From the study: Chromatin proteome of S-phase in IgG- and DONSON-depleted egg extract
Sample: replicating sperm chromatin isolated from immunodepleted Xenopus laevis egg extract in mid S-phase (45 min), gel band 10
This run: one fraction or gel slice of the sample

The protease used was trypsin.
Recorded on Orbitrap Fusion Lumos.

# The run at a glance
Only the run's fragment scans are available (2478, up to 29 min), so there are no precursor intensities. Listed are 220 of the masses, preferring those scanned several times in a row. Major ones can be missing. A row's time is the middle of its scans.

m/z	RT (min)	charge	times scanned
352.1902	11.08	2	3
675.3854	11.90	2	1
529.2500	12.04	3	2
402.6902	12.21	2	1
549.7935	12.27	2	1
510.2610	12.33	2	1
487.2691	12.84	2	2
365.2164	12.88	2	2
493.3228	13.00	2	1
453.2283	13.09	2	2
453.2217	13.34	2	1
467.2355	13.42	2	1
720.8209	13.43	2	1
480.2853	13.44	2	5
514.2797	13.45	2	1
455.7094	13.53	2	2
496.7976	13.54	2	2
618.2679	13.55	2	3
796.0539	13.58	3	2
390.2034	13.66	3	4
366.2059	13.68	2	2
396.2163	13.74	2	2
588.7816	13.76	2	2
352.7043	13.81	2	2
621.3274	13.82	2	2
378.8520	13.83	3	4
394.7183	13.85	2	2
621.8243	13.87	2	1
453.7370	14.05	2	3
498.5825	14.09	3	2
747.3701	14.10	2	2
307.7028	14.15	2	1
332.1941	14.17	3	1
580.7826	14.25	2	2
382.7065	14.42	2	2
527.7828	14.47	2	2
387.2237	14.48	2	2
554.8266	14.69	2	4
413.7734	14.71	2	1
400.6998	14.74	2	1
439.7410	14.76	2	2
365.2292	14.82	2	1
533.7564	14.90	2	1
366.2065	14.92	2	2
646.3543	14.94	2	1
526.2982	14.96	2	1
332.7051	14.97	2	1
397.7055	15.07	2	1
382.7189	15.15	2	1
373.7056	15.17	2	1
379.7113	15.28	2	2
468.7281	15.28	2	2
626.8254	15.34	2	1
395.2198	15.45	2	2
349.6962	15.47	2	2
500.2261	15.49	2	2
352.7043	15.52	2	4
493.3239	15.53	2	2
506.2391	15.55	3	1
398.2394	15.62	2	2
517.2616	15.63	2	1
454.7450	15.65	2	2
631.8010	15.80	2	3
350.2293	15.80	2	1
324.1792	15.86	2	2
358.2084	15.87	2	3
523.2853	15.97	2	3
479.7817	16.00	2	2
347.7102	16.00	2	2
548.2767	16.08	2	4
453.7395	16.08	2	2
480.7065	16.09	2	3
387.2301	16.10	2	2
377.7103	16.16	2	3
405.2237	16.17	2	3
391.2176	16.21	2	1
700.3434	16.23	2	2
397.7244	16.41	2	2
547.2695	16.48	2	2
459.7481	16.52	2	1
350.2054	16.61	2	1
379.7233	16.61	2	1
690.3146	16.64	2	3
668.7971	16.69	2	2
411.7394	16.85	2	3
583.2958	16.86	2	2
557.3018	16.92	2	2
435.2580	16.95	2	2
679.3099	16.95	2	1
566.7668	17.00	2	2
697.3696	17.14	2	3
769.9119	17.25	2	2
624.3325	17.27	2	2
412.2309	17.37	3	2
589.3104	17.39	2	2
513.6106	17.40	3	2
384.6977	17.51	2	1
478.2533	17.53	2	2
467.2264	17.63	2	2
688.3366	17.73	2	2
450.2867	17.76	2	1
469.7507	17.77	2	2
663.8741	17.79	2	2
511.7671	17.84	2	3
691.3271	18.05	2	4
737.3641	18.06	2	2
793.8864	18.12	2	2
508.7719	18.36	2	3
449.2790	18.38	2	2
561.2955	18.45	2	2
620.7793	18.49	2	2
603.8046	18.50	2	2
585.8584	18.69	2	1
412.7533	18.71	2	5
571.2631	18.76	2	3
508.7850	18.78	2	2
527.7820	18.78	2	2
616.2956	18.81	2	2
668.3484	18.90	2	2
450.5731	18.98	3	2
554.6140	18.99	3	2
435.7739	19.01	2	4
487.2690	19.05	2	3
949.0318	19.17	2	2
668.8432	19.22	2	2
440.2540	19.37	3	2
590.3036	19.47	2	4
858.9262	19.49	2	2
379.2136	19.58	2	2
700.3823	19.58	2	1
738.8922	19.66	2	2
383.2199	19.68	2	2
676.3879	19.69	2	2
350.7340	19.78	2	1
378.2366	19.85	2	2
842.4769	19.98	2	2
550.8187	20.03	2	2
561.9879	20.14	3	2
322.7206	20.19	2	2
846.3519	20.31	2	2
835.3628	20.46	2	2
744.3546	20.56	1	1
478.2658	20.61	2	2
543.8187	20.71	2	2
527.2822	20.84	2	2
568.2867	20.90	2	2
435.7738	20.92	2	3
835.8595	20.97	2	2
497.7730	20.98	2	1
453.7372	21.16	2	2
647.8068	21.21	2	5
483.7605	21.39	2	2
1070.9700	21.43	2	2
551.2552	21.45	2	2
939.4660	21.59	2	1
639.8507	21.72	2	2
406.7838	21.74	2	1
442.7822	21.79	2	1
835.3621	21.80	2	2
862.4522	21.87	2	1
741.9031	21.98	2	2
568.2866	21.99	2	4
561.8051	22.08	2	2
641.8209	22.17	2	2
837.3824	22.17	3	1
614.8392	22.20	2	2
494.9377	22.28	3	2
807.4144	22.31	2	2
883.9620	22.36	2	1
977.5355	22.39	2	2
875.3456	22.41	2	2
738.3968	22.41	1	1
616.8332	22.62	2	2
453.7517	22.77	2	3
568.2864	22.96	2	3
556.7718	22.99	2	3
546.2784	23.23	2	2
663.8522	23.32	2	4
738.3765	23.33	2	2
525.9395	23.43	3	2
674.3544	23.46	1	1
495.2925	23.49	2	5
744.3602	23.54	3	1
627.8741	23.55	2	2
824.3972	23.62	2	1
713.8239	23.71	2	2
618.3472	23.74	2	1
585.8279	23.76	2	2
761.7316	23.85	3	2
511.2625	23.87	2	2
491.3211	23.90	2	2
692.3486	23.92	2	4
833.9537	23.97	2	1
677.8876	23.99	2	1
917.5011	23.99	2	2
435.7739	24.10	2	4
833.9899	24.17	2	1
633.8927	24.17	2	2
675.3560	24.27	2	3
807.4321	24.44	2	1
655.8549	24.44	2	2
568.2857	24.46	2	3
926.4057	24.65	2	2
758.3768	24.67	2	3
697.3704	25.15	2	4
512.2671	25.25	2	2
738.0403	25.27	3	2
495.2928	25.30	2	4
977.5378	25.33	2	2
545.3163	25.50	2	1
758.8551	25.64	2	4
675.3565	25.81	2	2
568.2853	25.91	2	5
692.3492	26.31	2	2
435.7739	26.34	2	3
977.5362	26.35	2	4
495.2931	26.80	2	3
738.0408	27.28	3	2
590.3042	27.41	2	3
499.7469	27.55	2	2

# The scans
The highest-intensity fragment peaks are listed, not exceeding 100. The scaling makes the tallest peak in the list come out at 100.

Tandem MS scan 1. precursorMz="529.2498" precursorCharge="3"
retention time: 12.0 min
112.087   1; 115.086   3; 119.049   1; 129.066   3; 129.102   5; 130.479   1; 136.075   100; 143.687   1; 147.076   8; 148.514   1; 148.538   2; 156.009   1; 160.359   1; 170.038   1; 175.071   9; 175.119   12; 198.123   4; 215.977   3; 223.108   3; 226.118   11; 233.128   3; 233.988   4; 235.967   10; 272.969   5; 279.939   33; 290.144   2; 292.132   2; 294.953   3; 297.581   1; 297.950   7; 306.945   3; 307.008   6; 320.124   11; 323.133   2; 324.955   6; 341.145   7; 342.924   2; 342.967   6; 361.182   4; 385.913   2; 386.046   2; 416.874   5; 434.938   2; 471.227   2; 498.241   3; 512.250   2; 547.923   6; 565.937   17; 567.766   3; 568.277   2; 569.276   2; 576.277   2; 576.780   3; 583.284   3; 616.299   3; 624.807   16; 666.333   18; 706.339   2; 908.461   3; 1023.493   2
Call: SSYPQDNKPAHADR, very high, 99%
What each peak is:
y1: 175.119
y2: 290.144
y3: 361.182
y4: 498.241
y5: 569.276
y6: 666.333
y8: 908.461
y9: 1023.493
y9^2+: 512.250
y10^2+: 576.277
y11^2+: 624.807
y11^3+: 416.874
y12^2+: 706.339
y12^3+: 471.227
b2: 175.071
y10-17^2+: 567.766
y11-17^2+: 616.299
b3-18: 320.124
a2: 147.076
int PQ-28: 198.123
int PQ: 226.118
int PQD: 341.145
int PQDNK: 583.284
imm R-17: 112.087
imm Y: 136.075
y10^2+ M+1: 576.780

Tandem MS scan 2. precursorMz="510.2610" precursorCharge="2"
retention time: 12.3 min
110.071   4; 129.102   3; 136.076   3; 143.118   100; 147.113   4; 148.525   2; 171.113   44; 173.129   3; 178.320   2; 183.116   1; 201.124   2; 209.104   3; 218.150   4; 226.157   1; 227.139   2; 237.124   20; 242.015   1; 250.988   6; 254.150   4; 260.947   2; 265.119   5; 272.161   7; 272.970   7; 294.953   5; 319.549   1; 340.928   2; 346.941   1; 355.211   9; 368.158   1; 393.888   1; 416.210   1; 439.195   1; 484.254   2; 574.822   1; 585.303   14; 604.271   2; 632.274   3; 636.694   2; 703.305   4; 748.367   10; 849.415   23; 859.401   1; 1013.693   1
Call: AVTYTEHAK, very high, 99%
What each peak is:
y1: 147.113
y2: 218.150
y3: 355.211
y4: 484.254
y5: 585.303
y6: 748.367
y7: 849.415
b2: 171.113
b3: 272.161
y1-18: 129.102
y2-17: 201.124
y7-18^2+: 416.210
b3-18: 254.150
a2: 143.118
int HA: 209.104
int TY-28: 237.124
int TY: 265.119
int TEH: 368.158
int TEHA: 439.195
imm H: 110.071
imm Y: 136.076

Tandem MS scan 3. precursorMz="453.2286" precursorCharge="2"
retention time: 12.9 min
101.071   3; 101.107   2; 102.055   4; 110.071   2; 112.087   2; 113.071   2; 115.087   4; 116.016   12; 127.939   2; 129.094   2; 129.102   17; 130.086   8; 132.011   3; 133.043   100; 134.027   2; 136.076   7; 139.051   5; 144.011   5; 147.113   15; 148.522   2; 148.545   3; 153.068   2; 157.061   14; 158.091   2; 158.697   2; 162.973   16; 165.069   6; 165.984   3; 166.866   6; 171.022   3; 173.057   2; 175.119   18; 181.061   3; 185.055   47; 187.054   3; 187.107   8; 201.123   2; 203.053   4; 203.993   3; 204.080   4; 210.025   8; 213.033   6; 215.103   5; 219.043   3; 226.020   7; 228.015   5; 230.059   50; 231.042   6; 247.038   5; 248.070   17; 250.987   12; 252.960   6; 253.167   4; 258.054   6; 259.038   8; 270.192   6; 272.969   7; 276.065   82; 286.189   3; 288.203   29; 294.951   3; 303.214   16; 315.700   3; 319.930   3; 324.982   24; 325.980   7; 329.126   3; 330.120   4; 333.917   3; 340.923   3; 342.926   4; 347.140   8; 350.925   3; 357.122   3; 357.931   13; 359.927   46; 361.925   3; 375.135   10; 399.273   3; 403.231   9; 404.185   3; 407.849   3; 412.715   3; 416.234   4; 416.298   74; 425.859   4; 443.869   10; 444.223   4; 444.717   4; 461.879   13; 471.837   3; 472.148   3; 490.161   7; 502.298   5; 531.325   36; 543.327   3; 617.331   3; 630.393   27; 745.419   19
Call: C(+57.02)DVDIRK, very high, 99%
What each peak is:
y1: 147.113
y2: 303.214
y3: 416.298
y4: 531.325
y5: 630.393
y5^2+: 315.700
y6: 745.419
b2: 276.065
b3: 375.135
b4: 490.161
y1-18: 129.102
y1-17: 130.086
y2-17: 286.189
y3-17: 399.273
b2-18: 258.054
b3-18: 357.122
b4-18: 472.148
a1: 133.043
a2: 248.070
a3: 347.140
prec-18^2+: 444.223
prec-17^2+: 444.717
int DV-28: 187.107
int DV: 215.103
int IR: 270.192
imm K: 101.107
imm R-17: 112.087

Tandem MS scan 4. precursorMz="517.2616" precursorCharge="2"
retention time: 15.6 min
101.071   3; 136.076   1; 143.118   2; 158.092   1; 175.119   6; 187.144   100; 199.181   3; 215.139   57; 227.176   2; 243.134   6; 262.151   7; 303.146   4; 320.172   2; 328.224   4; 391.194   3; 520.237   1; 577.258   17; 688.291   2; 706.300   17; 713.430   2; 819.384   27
Call: TLLEGEESR, very high, 99%
What each peak is:
y1: 175.119
y2: 262.151
y3: 391.194
y4: 520.237
y5: 577.258
y6: 706.300
y7: 819.384
b2: 215.139
b3: 328.224
y1-17: 158.092
y6-18: 688.291
a2: 187.144
int LL-28: 199.181
int LL: 227.176
int LE: 243.134

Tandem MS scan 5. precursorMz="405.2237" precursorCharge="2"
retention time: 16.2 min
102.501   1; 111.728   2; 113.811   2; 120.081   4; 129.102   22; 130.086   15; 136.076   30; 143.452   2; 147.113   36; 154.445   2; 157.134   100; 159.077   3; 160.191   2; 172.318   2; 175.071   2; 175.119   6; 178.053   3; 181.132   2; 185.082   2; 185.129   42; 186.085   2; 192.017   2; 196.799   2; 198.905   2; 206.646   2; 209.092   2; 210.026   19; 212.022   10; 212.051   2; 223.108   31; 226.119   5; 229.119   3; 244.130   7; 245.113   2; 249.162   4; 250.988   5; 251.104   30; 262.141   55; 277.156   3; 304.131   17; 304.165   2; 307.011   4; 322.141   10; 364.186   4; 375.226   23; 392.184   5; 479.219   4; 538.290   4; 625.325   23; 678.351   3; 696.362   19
Call: LASYLDK, very high, 99%
What each peak is:
y1: 147.113
y2: 262.141
y3: 375.226
y4: 538.290
y5: 625.325
y6: 696.362
b2: 185.129
y1-18: 129.102
y1-17: 130.086
y2-18: 244.130
y2-17: 245.113
y5-18^2+: 304.165
y6-18: 678.351
a2: 157.134
int AS: 159.077
int SY-28: 223.108
int LD: 229.119
int YL-28: 249.162
int SY: 251.104
int YL: 277.156
int ASY-18: 304.131
int ASY: 322.141
int SYL: 364.186
int YLD: 392.184
int SYLD: 479.219
imm Y: 136.076

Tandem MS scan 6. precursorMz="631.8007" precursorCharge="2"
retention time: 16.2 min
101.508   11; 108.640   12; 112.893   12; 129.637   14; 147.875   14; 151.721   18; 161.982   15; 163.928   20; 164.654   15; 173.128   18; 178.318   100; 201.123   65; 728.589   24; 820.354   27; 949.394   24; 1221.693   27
Call: SLLEGEGSSGGGGR, low, 60%
What each peak is:
y10: 820.354
y11: 949.394
b2: 201.123
a2: 173.128

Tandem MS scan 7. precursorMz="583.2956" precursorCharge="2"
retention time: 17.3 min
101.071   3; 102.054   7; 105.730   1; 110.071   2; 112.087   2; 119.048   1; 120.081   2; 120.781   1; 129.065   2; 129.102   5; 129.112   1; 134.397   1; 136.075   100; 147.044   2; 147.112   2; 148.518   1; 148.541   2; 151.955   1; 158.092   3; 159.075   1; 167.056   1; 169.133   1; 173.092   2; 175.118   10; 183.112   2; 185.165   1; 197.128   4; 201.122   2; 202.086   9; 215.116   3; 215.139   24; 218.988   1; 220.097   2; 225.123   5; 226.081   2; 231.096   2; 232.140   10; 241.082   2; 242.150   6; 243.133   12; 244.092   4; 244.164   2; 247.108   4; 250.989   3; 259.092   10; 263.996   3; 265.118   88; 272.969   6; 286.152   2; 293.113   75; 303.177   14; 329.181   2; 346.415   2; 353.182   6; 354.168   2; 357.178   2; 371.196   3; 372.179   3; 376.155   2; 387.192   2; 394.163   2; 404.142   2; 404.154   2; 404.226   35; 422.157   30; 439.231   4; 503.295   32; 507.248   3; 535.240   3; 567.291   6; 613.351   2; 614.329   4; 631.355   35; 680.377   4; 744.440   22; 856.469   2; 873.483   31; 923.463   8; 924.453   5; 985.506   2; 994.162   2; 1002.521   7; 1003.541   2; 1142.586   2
Call: YEELQVTAGR, very high, 99%
What each peak is:
y1: 175.118
y2: 232.140
y3: 303.177
y4: 404.226
y5: 503.295
y6: 631.355
y7: 744.440
y8: 873.483
y9: 1002.521
b2: 293.113
b3: 422.157
b4: 535.240
y1-17: 158.092
y2-17: 215.116
y3-17: 286.152
y6-17: 614.329
b3-18: 404.142
a2: 265.118
a3: 394.163
a4: 507.248
int AG: 129.065
int TA: 173.092
int VT-18: 183.112
int VT: 201.122
int EL-28: 215.139
int EL-18: 225.123
int EE-28: 231.096
int EE-18: 241.082
int LQ: 242.150
int EL: 243.133
int EE: 259.092
int QVT: 329.181
int ELQ-18: 353.182
int EEL-18: 354.168
int ELQ: 371.196
int EEL: 372.179
imm Q: 101.071
imm E: 102.054
imm R-17: 112.087
imm Y: 136.075

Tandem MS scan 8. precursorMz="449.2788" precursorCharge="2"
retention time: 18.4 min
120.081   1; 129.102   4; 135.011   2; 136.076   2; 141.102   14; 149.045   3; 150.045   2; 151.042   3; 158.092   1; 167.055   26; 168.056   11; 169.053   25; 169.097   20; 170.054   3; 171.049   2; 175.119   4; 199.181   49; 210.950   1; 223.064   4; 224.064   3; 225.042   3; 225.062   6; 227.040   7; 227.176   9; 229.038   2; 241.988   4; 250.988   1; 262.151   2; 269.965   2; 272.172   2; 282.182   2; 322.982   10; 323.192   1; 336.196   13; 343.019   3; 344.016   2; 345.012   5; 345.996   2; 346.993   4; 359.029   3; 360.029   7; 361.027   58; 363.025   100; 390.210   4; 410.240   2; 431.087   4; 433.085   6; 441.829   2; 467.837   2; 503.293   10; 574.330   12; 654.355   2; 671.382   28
Call: IIPALQSR, very high, 99%
What each peak is:
y1: 175.119
y2: 262.151
y3: 390.210
y4: 503.293
y5: 574.330
y6: 671.382
y6^2+: 336.196
b2: 227.176
y1-17: 158.092
y6-17: 654.355
a2: 199.181
int IPA: 282.182
int PALQ: 410.240

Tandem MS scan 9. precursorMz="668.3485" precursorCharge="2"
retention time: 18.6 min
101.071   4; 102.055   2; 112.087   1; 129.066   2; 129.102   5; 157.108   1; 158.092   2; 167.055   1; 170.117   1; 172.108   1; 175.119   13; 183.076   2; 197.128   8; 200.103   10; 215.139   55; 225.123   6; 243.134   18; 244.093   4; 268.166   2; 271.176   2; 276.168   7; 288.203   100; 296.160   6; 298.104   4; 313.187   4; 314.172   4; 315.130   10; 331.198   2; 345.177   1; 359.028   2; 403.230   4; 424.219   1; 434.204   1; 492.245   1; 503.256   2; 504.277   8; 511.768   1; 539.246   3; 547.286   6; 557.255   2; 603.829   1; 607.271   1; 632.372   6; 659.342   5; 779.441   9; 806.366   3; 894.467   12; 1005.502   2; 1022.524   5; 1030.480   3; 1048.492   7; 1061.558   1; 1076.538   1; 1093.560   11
Call: EIAQDFKTDLR, very high, 99%
What each peak is:
y1: 175.119
y2: 288.203
y3: 403.230
y4: 504.277
y5: 632.372
y6: 779.441
y7: 894.467
y8: 1022.524
y8^2+: 511.768
y9: 1093.560
y9^2+: 547.286
y10^2+: 603.829
b2: 243.134
b3: 314.172
b5: 557.255
b9: 1048.492
y1-18: 157.108
y1-17: 158.092
y2-17: 271.176
y8-17: 1005.502
y8-17^2+: 503.256
y9-17: 1076.538
b2-18: 225.123
b3-18: 296.160
b4-18: 424.219
b5-18: 539.246
b9-18: 1030.480
a1: 102.055
a2: 215.139
prec-18^2+: 659.342
int AQ-28: 172.108
int AQ: 200.103
int QD: 244.093
int IAQ: 313.187
int AQD: 315.130
int KTD: 345.177
int DFKT: 492.245
imm Q: 101.071
imm R-17: 112.087

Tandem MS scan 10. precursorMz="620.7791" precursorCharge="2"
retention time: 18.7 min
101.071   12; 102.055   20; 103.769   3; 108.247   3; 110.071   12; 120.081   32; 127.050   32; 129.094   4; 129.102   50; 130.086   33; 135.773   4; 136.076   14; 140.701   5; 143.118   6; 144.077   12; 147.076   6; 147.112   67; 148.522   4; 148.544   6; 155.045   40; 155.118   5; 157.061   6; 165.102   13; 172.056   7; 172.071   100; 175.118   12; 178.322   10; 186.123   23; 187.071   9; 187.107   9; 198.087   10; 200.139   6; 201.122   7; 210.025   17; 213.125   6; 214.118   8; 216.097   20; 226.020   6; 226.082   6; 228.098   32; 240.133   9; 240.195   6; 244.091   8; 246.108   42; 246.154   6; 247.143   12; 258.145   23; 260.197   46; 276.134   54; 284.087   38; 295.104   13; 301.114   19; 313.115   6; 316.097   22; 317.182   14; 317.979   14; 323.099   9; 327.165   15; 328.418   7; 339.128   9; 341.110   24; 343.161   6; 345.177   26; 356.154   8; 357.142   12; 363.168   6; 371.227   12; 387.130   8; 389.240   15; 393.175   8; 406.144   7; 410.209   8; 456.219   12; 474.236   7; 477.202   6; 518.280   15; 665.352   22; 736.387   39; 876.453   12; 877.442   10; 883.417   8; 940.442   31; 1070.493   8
Call: GNEGM(+15.99)AFEELK, very high, 99%
What each peak is:
y1: 147.112
y2: 260.197
y3: 389.240
y4: 518.280
y5: 665.352
y6: 736.387
y7: 883.417
y8: 940.442
b2: 172.071
b3: 301.114
y1-18: 129.102
y1-17: 130.086
y3-18: 371.227
b2-17: 155.045
b3-17: 284.087
b4-17: 341.110
a2: 144.077
int EG: 187.071
int NE-28: 216.097
int NE-18: 226.082
int NE: 244.091
imm E: 102.055
imm F: 120.081

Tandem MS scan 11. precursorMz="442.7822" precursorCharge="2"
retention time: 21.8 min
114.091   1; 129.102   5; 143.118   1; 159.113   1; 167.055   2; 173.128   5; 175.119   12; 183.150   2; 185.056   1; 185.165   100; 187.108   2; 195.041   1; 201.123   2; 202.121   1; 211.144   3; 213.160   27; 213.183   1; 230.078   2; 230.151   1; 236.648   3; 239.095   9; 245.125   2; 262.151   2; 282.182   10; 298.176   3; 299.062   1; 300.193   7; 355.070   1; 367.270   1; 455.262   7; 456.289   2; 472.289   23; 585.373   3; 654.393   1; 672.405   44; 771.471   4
Call: LVSLPLSR, very high, 99%
What each peak is:
y1: 175.119
y2: 262.151
y4: 472.289
y4^2+: 236.648
y5: 585.373
y6: 672.405
y7: 771.471
b2: 213.160
b3: 300.193
y2-17: 245.125
y4-17: 455.262
y6-18: 654.393
b3-18: 282.182
a2: 185.165
int VS-28: 159.113
int SL-28: 173.128
int LP-28: 183.150
int VS: 187.108
int SL: 201.123
int LP: 211.144
int SLP: 298.176

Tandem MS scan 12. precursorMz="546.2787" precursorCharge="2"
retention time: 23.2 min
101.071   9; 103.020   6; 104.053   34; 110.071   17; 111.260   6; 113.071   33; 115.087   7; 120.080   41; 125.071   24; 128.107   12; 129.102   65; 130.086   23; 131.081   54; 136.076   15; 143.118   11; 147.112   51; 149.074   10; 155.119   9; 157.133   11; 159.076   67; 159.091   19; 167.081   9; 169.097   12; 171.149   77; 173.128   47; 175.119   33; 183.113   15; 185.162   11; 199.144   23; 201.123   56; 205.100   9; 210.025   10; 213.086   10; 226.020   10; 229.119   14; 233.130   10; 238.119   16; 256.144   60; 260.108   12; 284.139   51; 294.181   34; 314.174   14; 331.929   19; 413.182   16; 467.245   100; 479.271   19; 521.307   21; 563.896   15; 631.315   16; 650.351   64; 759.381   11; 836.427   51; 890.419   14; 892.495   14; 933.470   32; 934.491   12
Call: GTPWEGGLFK, very high, 99%
What each peak is:
y1: 147.112
y2: 294.181
y5: 521.307
y6: 650.351
y7: 836.427
y8^2+: 467.245
b2: 159.076
y1-18: 129.102
y1-17: 130.086
b3-18: 238.119
a2: 131.081
int PWE: 413.182
imm F: 120.080
imm W: 159.091

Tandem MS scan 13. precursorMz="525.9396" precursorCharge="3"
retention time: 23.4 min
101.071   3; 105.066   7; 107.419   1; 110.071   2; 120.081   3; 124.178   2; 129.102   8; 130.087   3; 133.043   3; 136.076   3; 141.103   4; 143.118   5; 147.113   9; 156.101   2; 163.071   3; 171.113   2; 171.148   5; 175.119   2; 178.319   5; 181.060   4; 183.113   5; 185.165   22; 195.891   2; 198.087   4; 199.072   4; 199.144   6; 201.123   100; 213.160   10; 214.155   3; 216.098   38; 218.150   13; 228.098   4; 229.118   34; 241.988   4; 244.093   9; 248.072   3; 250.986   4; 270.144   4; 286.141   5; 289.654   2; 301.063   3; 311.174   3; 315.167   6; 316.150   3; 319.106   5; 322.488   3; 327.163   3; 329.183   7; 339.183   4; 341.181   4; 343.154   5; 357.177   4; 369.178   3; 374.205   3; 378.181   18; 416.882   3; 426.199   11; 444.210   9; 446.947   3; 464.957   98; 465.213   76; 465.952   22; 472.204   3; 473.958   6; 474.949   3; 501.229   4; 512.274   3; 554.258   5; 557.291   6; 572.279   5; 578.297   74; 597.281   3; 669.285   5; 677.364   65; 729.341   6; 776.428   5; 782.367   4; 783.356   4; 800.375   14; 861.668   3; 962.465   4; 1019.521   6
Call: DLSQIGDAVVISC(+57.02)AK, very high, 99%
What each peak is:
y1: 147.113
y2: 218.150
y3: 378.181
y4: 465.213
y5: 578.297
y5^2+: 289.654
y6: 677.364
y6^2+: 339.183
y7: 776.428
y10: 1019.521
b2: 229.118
b3: 316.150
b4: 444.210
b5: 557.291
b7: 729.341
b8: 800.375
y1-18: 129.102
y1-17: 130.087
b4-18: 426.199
b6-17: 597.281
b8-18: 782.367
b8-17: 783.356
a2: 201.123
int IG-28: 143.118
int IG: 171.113
int VV-28: 171.148
int VI-28: 185.165
int SQ-18: 198.087
int VV: 199.144
int VI: 213.160
int SQ: 216.098
int GDA: 244.093
int SC(+57.02): 248.072
int IGD: 286.141
int LSQ-18: 311.174
int SC(+57.02)A: 319.106
int LSQ: 329.183
int IGDA: 357.177
imm Q: 101.071
imm C(cam): 133.043

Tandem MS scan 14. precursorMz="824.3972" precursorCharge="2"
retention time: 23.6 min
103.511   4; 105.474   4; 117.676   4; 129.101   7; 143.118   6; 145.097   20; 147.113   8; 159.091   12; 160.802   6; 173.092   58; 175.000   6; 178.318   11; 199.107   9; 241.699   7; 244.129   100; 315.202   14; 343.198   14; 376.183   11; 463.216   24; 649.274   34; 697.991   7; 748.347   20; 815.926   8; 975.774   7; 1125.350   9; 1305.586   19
Call: TAAVWEEIVGESNDK, very high, 99%
What each peak is:
y1: 147.113
y3: 376.183
y4: 463.216
y6: 649.274
y7: 748.347
y11: 1305.586
b2: 173.092
b3: 244.129
b4: 343.198
y1-18: 129.101
a2: 145.097
a4: 315.202
imm W: 159.091

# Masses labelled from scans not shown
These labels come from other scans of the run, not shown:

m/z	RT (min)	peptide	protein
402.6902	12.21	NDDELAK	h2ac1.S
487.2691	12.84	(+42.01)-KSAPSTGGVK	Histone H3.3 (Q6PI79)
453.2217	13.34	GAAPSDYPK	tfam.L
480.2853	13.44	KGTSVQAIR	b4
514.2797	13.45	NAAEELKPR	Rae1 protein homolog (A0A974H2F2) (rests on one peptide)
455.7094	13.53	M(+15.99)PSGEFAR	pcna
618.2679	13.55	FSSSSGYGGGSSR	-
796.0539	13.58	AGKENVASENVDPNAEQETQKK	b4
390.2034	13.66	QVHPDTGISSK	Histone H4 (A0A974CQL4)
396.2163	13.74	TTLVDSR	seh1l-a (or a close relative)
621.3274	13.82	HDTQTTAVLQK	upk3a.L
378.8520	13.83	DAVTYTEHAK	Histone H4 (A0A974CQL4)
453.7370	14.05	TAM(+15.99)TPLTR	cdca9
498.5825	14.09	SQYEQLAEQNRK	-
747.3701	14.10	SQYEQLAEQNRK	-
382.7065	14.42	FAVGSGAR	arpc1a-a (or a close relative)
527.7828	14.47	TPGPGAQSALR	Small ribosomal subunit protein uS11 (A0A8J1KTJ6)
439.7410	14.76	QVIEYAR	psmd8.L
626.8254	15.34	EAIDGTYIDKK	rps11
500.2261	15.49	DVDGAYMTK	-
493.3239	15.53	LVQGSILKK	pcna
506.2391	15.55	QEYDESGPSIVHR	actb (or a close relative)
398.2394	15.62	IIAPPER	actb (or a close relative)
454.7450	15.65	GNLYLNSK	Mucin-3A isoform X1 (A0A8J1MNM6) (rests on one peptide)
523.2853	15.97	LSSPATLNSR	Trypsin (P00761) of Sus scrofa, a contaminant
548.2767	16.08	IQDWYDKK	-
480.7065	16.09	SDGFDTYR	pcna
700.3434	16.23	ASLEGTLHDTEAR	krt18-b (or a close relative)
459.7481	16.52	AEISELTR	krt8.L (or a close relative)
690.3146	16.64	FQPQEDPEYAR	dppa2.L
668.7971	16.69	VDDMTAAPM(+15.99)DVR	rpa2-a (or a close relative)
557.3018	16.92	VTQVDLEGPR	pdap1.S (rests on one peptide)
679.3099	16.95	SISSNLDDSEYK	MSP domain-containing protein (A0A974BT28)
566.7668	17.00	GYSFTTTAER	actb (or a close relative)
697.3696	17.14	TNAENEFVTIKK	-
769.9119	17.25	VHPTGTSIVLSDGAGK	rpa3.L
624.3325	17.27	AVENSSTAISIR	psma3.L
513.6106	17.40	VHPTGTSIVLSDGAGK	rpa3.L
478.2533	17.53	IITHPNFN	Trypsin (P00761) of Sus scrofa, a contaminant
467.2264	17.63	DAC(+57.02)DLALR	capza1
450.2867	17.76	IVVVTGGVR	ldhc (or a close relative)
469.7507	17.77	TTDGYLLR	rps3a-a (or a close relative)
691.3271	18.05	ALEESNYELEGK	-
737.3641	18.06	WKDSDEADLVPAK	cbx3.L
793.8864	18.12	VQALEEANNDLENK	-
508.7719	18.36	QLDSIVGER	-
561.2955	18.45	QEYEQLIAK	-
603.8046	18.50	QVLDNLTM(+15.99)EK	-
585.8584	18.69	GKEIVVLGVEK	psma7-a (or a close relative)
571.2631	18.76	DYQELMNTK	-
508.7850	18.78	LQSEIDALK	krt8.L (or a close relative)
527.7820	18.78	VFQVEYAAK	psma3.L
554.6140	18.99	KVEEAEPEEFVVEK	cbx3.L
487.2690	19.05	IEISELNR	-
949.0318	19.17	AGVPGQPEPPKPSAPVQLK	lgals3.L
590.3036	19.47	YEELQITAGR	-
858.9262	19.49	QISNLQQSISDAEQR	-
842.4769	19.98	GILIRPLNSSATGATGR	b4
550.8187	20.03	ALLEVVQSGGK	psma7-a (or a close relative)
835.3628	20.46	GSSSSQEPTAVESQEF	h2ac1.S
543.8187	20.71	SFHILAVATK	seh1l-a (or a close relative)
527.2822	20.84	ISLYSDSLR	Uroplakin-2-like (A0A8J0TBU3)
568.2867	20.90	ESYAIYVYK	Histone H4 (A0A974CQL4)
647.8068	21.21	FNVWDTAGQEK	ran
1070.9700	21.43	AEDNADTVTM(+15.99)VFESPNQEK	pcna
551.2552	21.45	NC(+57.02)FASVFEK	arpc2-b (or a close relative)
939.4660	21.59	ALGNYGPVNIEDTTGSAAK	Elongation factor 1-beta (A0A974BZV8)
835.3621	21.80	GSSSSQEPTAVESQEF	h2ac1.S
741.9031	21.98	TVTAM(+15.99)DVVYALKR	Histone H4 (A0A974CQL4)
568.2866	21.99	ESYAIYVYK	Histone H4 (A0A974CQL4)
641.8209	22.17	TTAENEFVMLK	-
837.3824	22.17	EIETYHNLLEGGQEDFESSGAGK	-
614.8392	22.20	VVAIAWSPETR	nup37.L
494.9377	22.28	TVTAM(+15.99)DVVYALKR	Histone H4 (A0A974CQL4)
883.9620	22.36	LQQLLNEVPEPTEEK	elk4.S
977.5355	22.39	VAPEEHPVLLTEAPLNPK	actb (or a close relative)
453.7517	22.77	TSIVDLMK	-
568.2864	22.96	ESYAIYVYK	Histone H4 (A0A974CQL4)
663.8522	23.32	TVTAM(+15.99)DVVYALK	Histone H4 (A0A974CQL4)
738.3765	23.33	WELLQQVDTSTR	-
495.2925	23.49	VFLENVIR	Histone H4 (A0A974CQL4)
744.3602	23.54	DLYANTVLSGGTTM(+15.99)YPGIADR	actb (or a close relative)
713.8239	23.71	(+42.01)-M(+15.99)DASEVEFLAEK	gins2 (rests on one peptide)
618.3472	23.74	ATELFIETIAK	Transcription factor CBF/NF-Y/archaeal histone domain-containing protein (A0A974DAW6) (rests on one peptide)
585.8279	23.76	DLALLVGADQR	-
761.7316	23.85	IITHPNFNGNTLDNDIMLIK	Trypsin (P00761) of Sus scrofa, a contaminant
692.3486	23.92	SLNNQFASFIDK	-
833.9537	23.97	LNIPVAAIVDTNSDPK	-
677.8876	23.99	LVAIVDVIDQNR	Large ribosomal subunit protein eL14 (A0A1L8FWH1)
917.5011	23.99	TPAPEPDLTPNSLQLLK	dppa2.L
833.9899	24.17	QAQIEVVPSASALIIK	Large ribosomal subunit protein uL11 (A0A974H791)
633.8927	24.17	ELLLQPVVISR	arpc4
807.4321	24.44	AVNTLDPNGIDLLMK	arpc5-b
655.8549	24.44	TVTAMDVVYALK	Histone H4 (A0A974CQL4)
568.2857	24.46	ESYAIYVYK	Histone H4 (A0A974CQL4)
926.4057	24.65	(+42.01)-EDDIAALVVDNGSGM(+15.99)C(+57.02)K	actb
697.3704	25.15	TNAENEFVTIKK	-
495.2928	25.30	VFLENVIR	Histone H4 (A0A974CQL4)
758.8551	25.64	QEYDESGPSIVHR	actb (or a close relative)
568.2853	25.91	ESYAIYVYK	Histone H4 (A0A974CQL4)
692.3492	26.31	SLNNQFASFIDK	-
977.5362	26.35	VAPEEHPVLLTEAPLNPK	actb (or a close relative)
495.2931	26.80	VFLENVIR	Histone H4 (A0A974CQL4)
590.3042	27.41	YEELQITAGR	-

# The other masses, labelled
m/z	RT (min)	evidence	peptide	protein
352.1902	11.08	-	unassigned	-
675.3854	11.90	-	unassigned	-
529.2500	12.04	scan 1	SSYPQDNKPAHADR	nup37.L
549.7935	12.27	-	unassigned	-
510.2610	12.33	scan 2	AVTYTEHAK	Histone H4 (A0A974CQL4)
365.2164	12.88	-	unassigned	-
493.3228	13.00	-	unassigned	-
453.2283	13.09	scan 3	C(+57.02)DVDIRK	actb (or a close relative)
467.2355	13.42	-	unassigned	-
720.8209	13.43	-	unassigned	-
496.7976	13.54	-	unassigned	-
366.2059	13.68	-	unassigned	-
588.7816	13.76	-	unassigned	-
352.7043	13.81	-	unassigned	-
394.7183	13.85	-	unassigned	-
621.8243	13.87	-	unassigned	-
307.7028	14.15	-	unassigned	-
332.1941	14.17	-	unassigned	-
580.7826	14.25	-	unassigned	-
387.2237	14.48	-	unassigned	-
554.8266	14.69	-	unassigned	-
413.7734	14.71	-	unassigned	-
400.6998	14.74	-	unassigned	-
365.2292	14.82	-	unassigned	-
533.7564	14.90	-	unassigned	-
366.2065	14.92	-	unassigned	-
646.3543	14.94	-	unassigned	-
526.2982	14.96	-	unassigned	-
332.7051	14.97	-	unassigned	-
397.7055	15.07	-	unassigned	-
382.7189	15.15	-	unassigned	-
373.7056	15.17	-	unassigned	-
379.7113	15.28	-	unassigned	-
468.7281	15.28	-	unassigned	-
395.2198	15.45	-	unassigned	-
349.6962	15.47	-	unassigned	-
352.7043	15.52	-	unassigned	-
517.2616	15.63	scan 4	TLLEGEESR	-
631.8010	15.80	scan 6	SLLEGEGSSGGGGR (uncertain)	-
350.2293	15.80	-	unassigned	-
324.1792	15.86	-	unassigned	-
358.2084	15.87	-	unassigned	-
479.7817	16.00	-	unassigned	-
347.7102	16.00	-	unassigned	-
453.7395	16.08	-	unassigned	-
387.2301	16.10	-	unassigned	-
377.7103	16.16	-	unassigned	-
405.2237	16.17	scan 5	LASYLDK	-
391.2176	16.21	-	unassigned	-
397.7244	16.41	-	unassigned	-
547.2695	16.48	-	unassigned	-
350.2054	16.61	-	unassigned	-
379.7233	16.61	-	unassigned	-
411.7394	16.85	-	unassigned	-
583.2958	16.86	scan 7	YEELQVTAGR	-
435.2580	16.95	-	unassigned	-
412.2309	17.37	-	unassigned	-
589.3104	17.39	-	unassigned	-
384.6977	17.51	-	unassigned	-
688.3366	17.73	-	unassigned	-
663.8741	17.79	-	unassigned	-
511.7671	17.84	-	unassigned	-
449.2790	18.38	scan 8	IIPALQSR	rfc5.S
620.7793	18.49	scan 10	GNEGM(+15.99)AFEELK	rpa2-a (or a close relative)
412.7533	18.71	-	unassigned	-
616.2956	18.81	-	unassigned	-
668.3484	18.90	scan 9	EIAQDFKTDLR	LOW QUALITY PROTEIN: uncharacterized protein LOC108705669 (A0A8J1KMI6) (or a close relative)
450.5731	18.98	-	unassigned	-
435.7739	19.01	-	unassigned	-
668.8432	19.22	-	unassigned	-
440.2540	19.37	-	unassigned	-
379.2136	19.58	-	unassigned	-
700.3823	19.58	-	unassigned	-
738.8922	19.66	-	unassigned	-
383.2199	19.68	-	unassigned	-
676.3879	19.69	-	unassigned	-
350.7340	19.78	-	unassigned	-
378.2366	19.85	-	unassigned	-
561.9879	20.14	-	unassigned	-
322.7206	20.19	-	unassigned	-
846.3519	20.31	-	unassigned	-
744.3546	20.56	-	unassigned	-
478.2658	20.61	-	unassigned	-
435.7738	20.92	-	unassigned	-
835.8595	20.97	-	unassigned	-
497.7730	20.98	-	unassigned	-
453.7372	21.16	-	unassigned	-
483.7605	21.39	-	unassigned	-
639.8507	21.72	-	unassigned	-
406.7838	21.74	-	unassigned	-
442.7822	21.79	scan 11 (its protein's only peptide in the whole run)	LVSLPLSR	chrac1.S (rests on one peptide)
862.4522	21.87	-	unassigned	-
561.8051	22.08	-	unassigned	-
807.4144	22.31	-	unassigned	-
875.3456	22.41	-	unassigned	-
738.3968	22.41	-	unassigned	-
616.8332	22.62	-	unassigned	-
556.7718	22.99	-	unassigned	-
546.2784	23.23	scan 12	GTPWEGGLFK	ube2i
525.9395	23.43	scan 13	DLSQIGDAVVISC(+57.02)AK	pcna
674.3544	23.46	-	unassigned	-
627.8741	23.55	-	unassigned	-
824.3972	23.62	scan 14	TAAVWEEIVGESNDK	seh1l-a (or a close relative)
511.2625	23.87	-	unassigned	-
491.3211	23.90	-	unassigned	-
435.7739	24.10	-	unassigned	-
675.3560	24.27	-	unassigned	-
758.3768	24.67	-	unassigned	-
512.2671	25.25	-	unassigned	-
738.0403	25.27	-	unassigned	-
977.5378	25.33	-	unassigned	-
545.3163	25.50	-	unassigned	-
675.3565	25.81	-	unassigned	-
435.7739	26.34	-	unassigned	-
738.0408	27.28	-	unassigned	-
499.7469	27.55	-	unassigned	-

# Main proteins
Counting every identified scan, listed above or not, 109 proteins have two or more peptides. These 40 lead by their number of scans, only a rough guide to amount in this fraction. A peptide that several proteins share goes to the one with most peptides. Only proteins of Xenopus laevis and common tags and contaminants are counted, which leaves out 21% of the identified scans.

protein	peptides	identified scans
Histone H4 (XELAEV_18028549mg, A0A974CQL4)	31	235
Actin, cytoplasmic 1 (actb, O93400)	18	107
Trypsin (P00761, Sus scrofa), a common contaminant	14	53
Proliferating cell nuclear antigen (pcna, P18248)	11	22
LOW QUALITY PROTEIN: uncharacterized protein LOC108705669 (LOC108705669, A0A8J1KMI6) (or a close relative)	4	22
Protein B4 (b4, P15308)	15	21
Replication protein A 32 kDa subunit-A (rpa2-a, Q6IP18)	12	18
F-actin-capping protein subunit beta (XELAEV_18036419mg, A0A974HD07)	14	16
Borealin-2 (cdca9, Q4V7H8)	13	16
Polyubiquitin (P62972)	4	13
Actin-related protein 2/3 complex subunit 2-B (arpc2-b, Q6IRB1)	8	12
LOC398743 protein (upk3a.L, Q75W53)	7	12
Developmental pluripotency associated 2 L homeolog isoform X1 (dppa2.L, A0A8J0U3V4)	8	11
GTP-binding nuclear protein Ran (ran, P52301)	6	11
LOC495401 protein (rpa3.L, Q5U510)	7	10
Activator 1 subunit 5 (rfc5.S, Q6GQ59)	9	9
Keratin, type I cytoskeletal 19 (krt19.L, Q6IRP5)	8	9
Nucleoporin SEH1-A (seh1l-a, Q4FZW5) (or a close relative)	7	8
High mobility group protein B2 (hmgb2.L, Q91764)	6	8
Histone H4 (LOC121402047, A0A8J1MPN6)	2	8
Proteasome subunit alpha type-7-A (psma7-a, Q9PVY6) (or a close relative)	7	7
Methyl-CpG binding protein MBD3 (MBD3, Q9PUM9)	6	7
Proteasome subunit beta (psmb5.L, A0A1L8HYU0)	6	7
F-actin-capping protein subunit alpha-1 (capza1, P25229)	5	7
Galectin (lgals3.L, Q7ZSY1)	5	7
Chromobox 3 L homeolog isoform X1 (cbx3.L, A0A8J0VMP3)	5	7
Histone H2A (h2ac1.S, Q6DKE3)	4	7
Actin-related protein 2/3 complex subunit 1A-A (arpc1a-a, Q8AVT9)	6	6
EF-hand domain family member D1 L homeolog (efhd1.L, Q6GP23)	6	6
Actin-related protein 2/3 complex subunit 4 (arpc4, Q641G7)	5	6
Proteasome subunit alpha type (psma4.L, Q3KPN6)	5	6
Proteasome subunit alpha type (psma3.L, Q8AVD2)	4	6
Uroplakin 1A L homeolog isoform X1 (upk1a.L, A0A1L8FPJ0)	4	6
Proteasome subunit alpha type (psma5.L, A0A8J0U5J3)	4	6
Centromere protein S (cenps, Q6NRI8)	5	5
Keratin, type II cytoskeletal 8 (krt8.L, A0A974DRN8)	5	5
Small ribosomal subunit protein RACK1 (rack1.L, Q8AVP6)	5	5
26S proteasome non-ATPase regulatory subunit 8 (psmd8.L, A2RV94)	5	5
Large ribosomal subunit protein uL11 (XELAEV_18038198mg, A0A974H791)	5	5
Keratin, type I cytoskeletal 19 (krt19.S, A0A8J0TY67)	5	5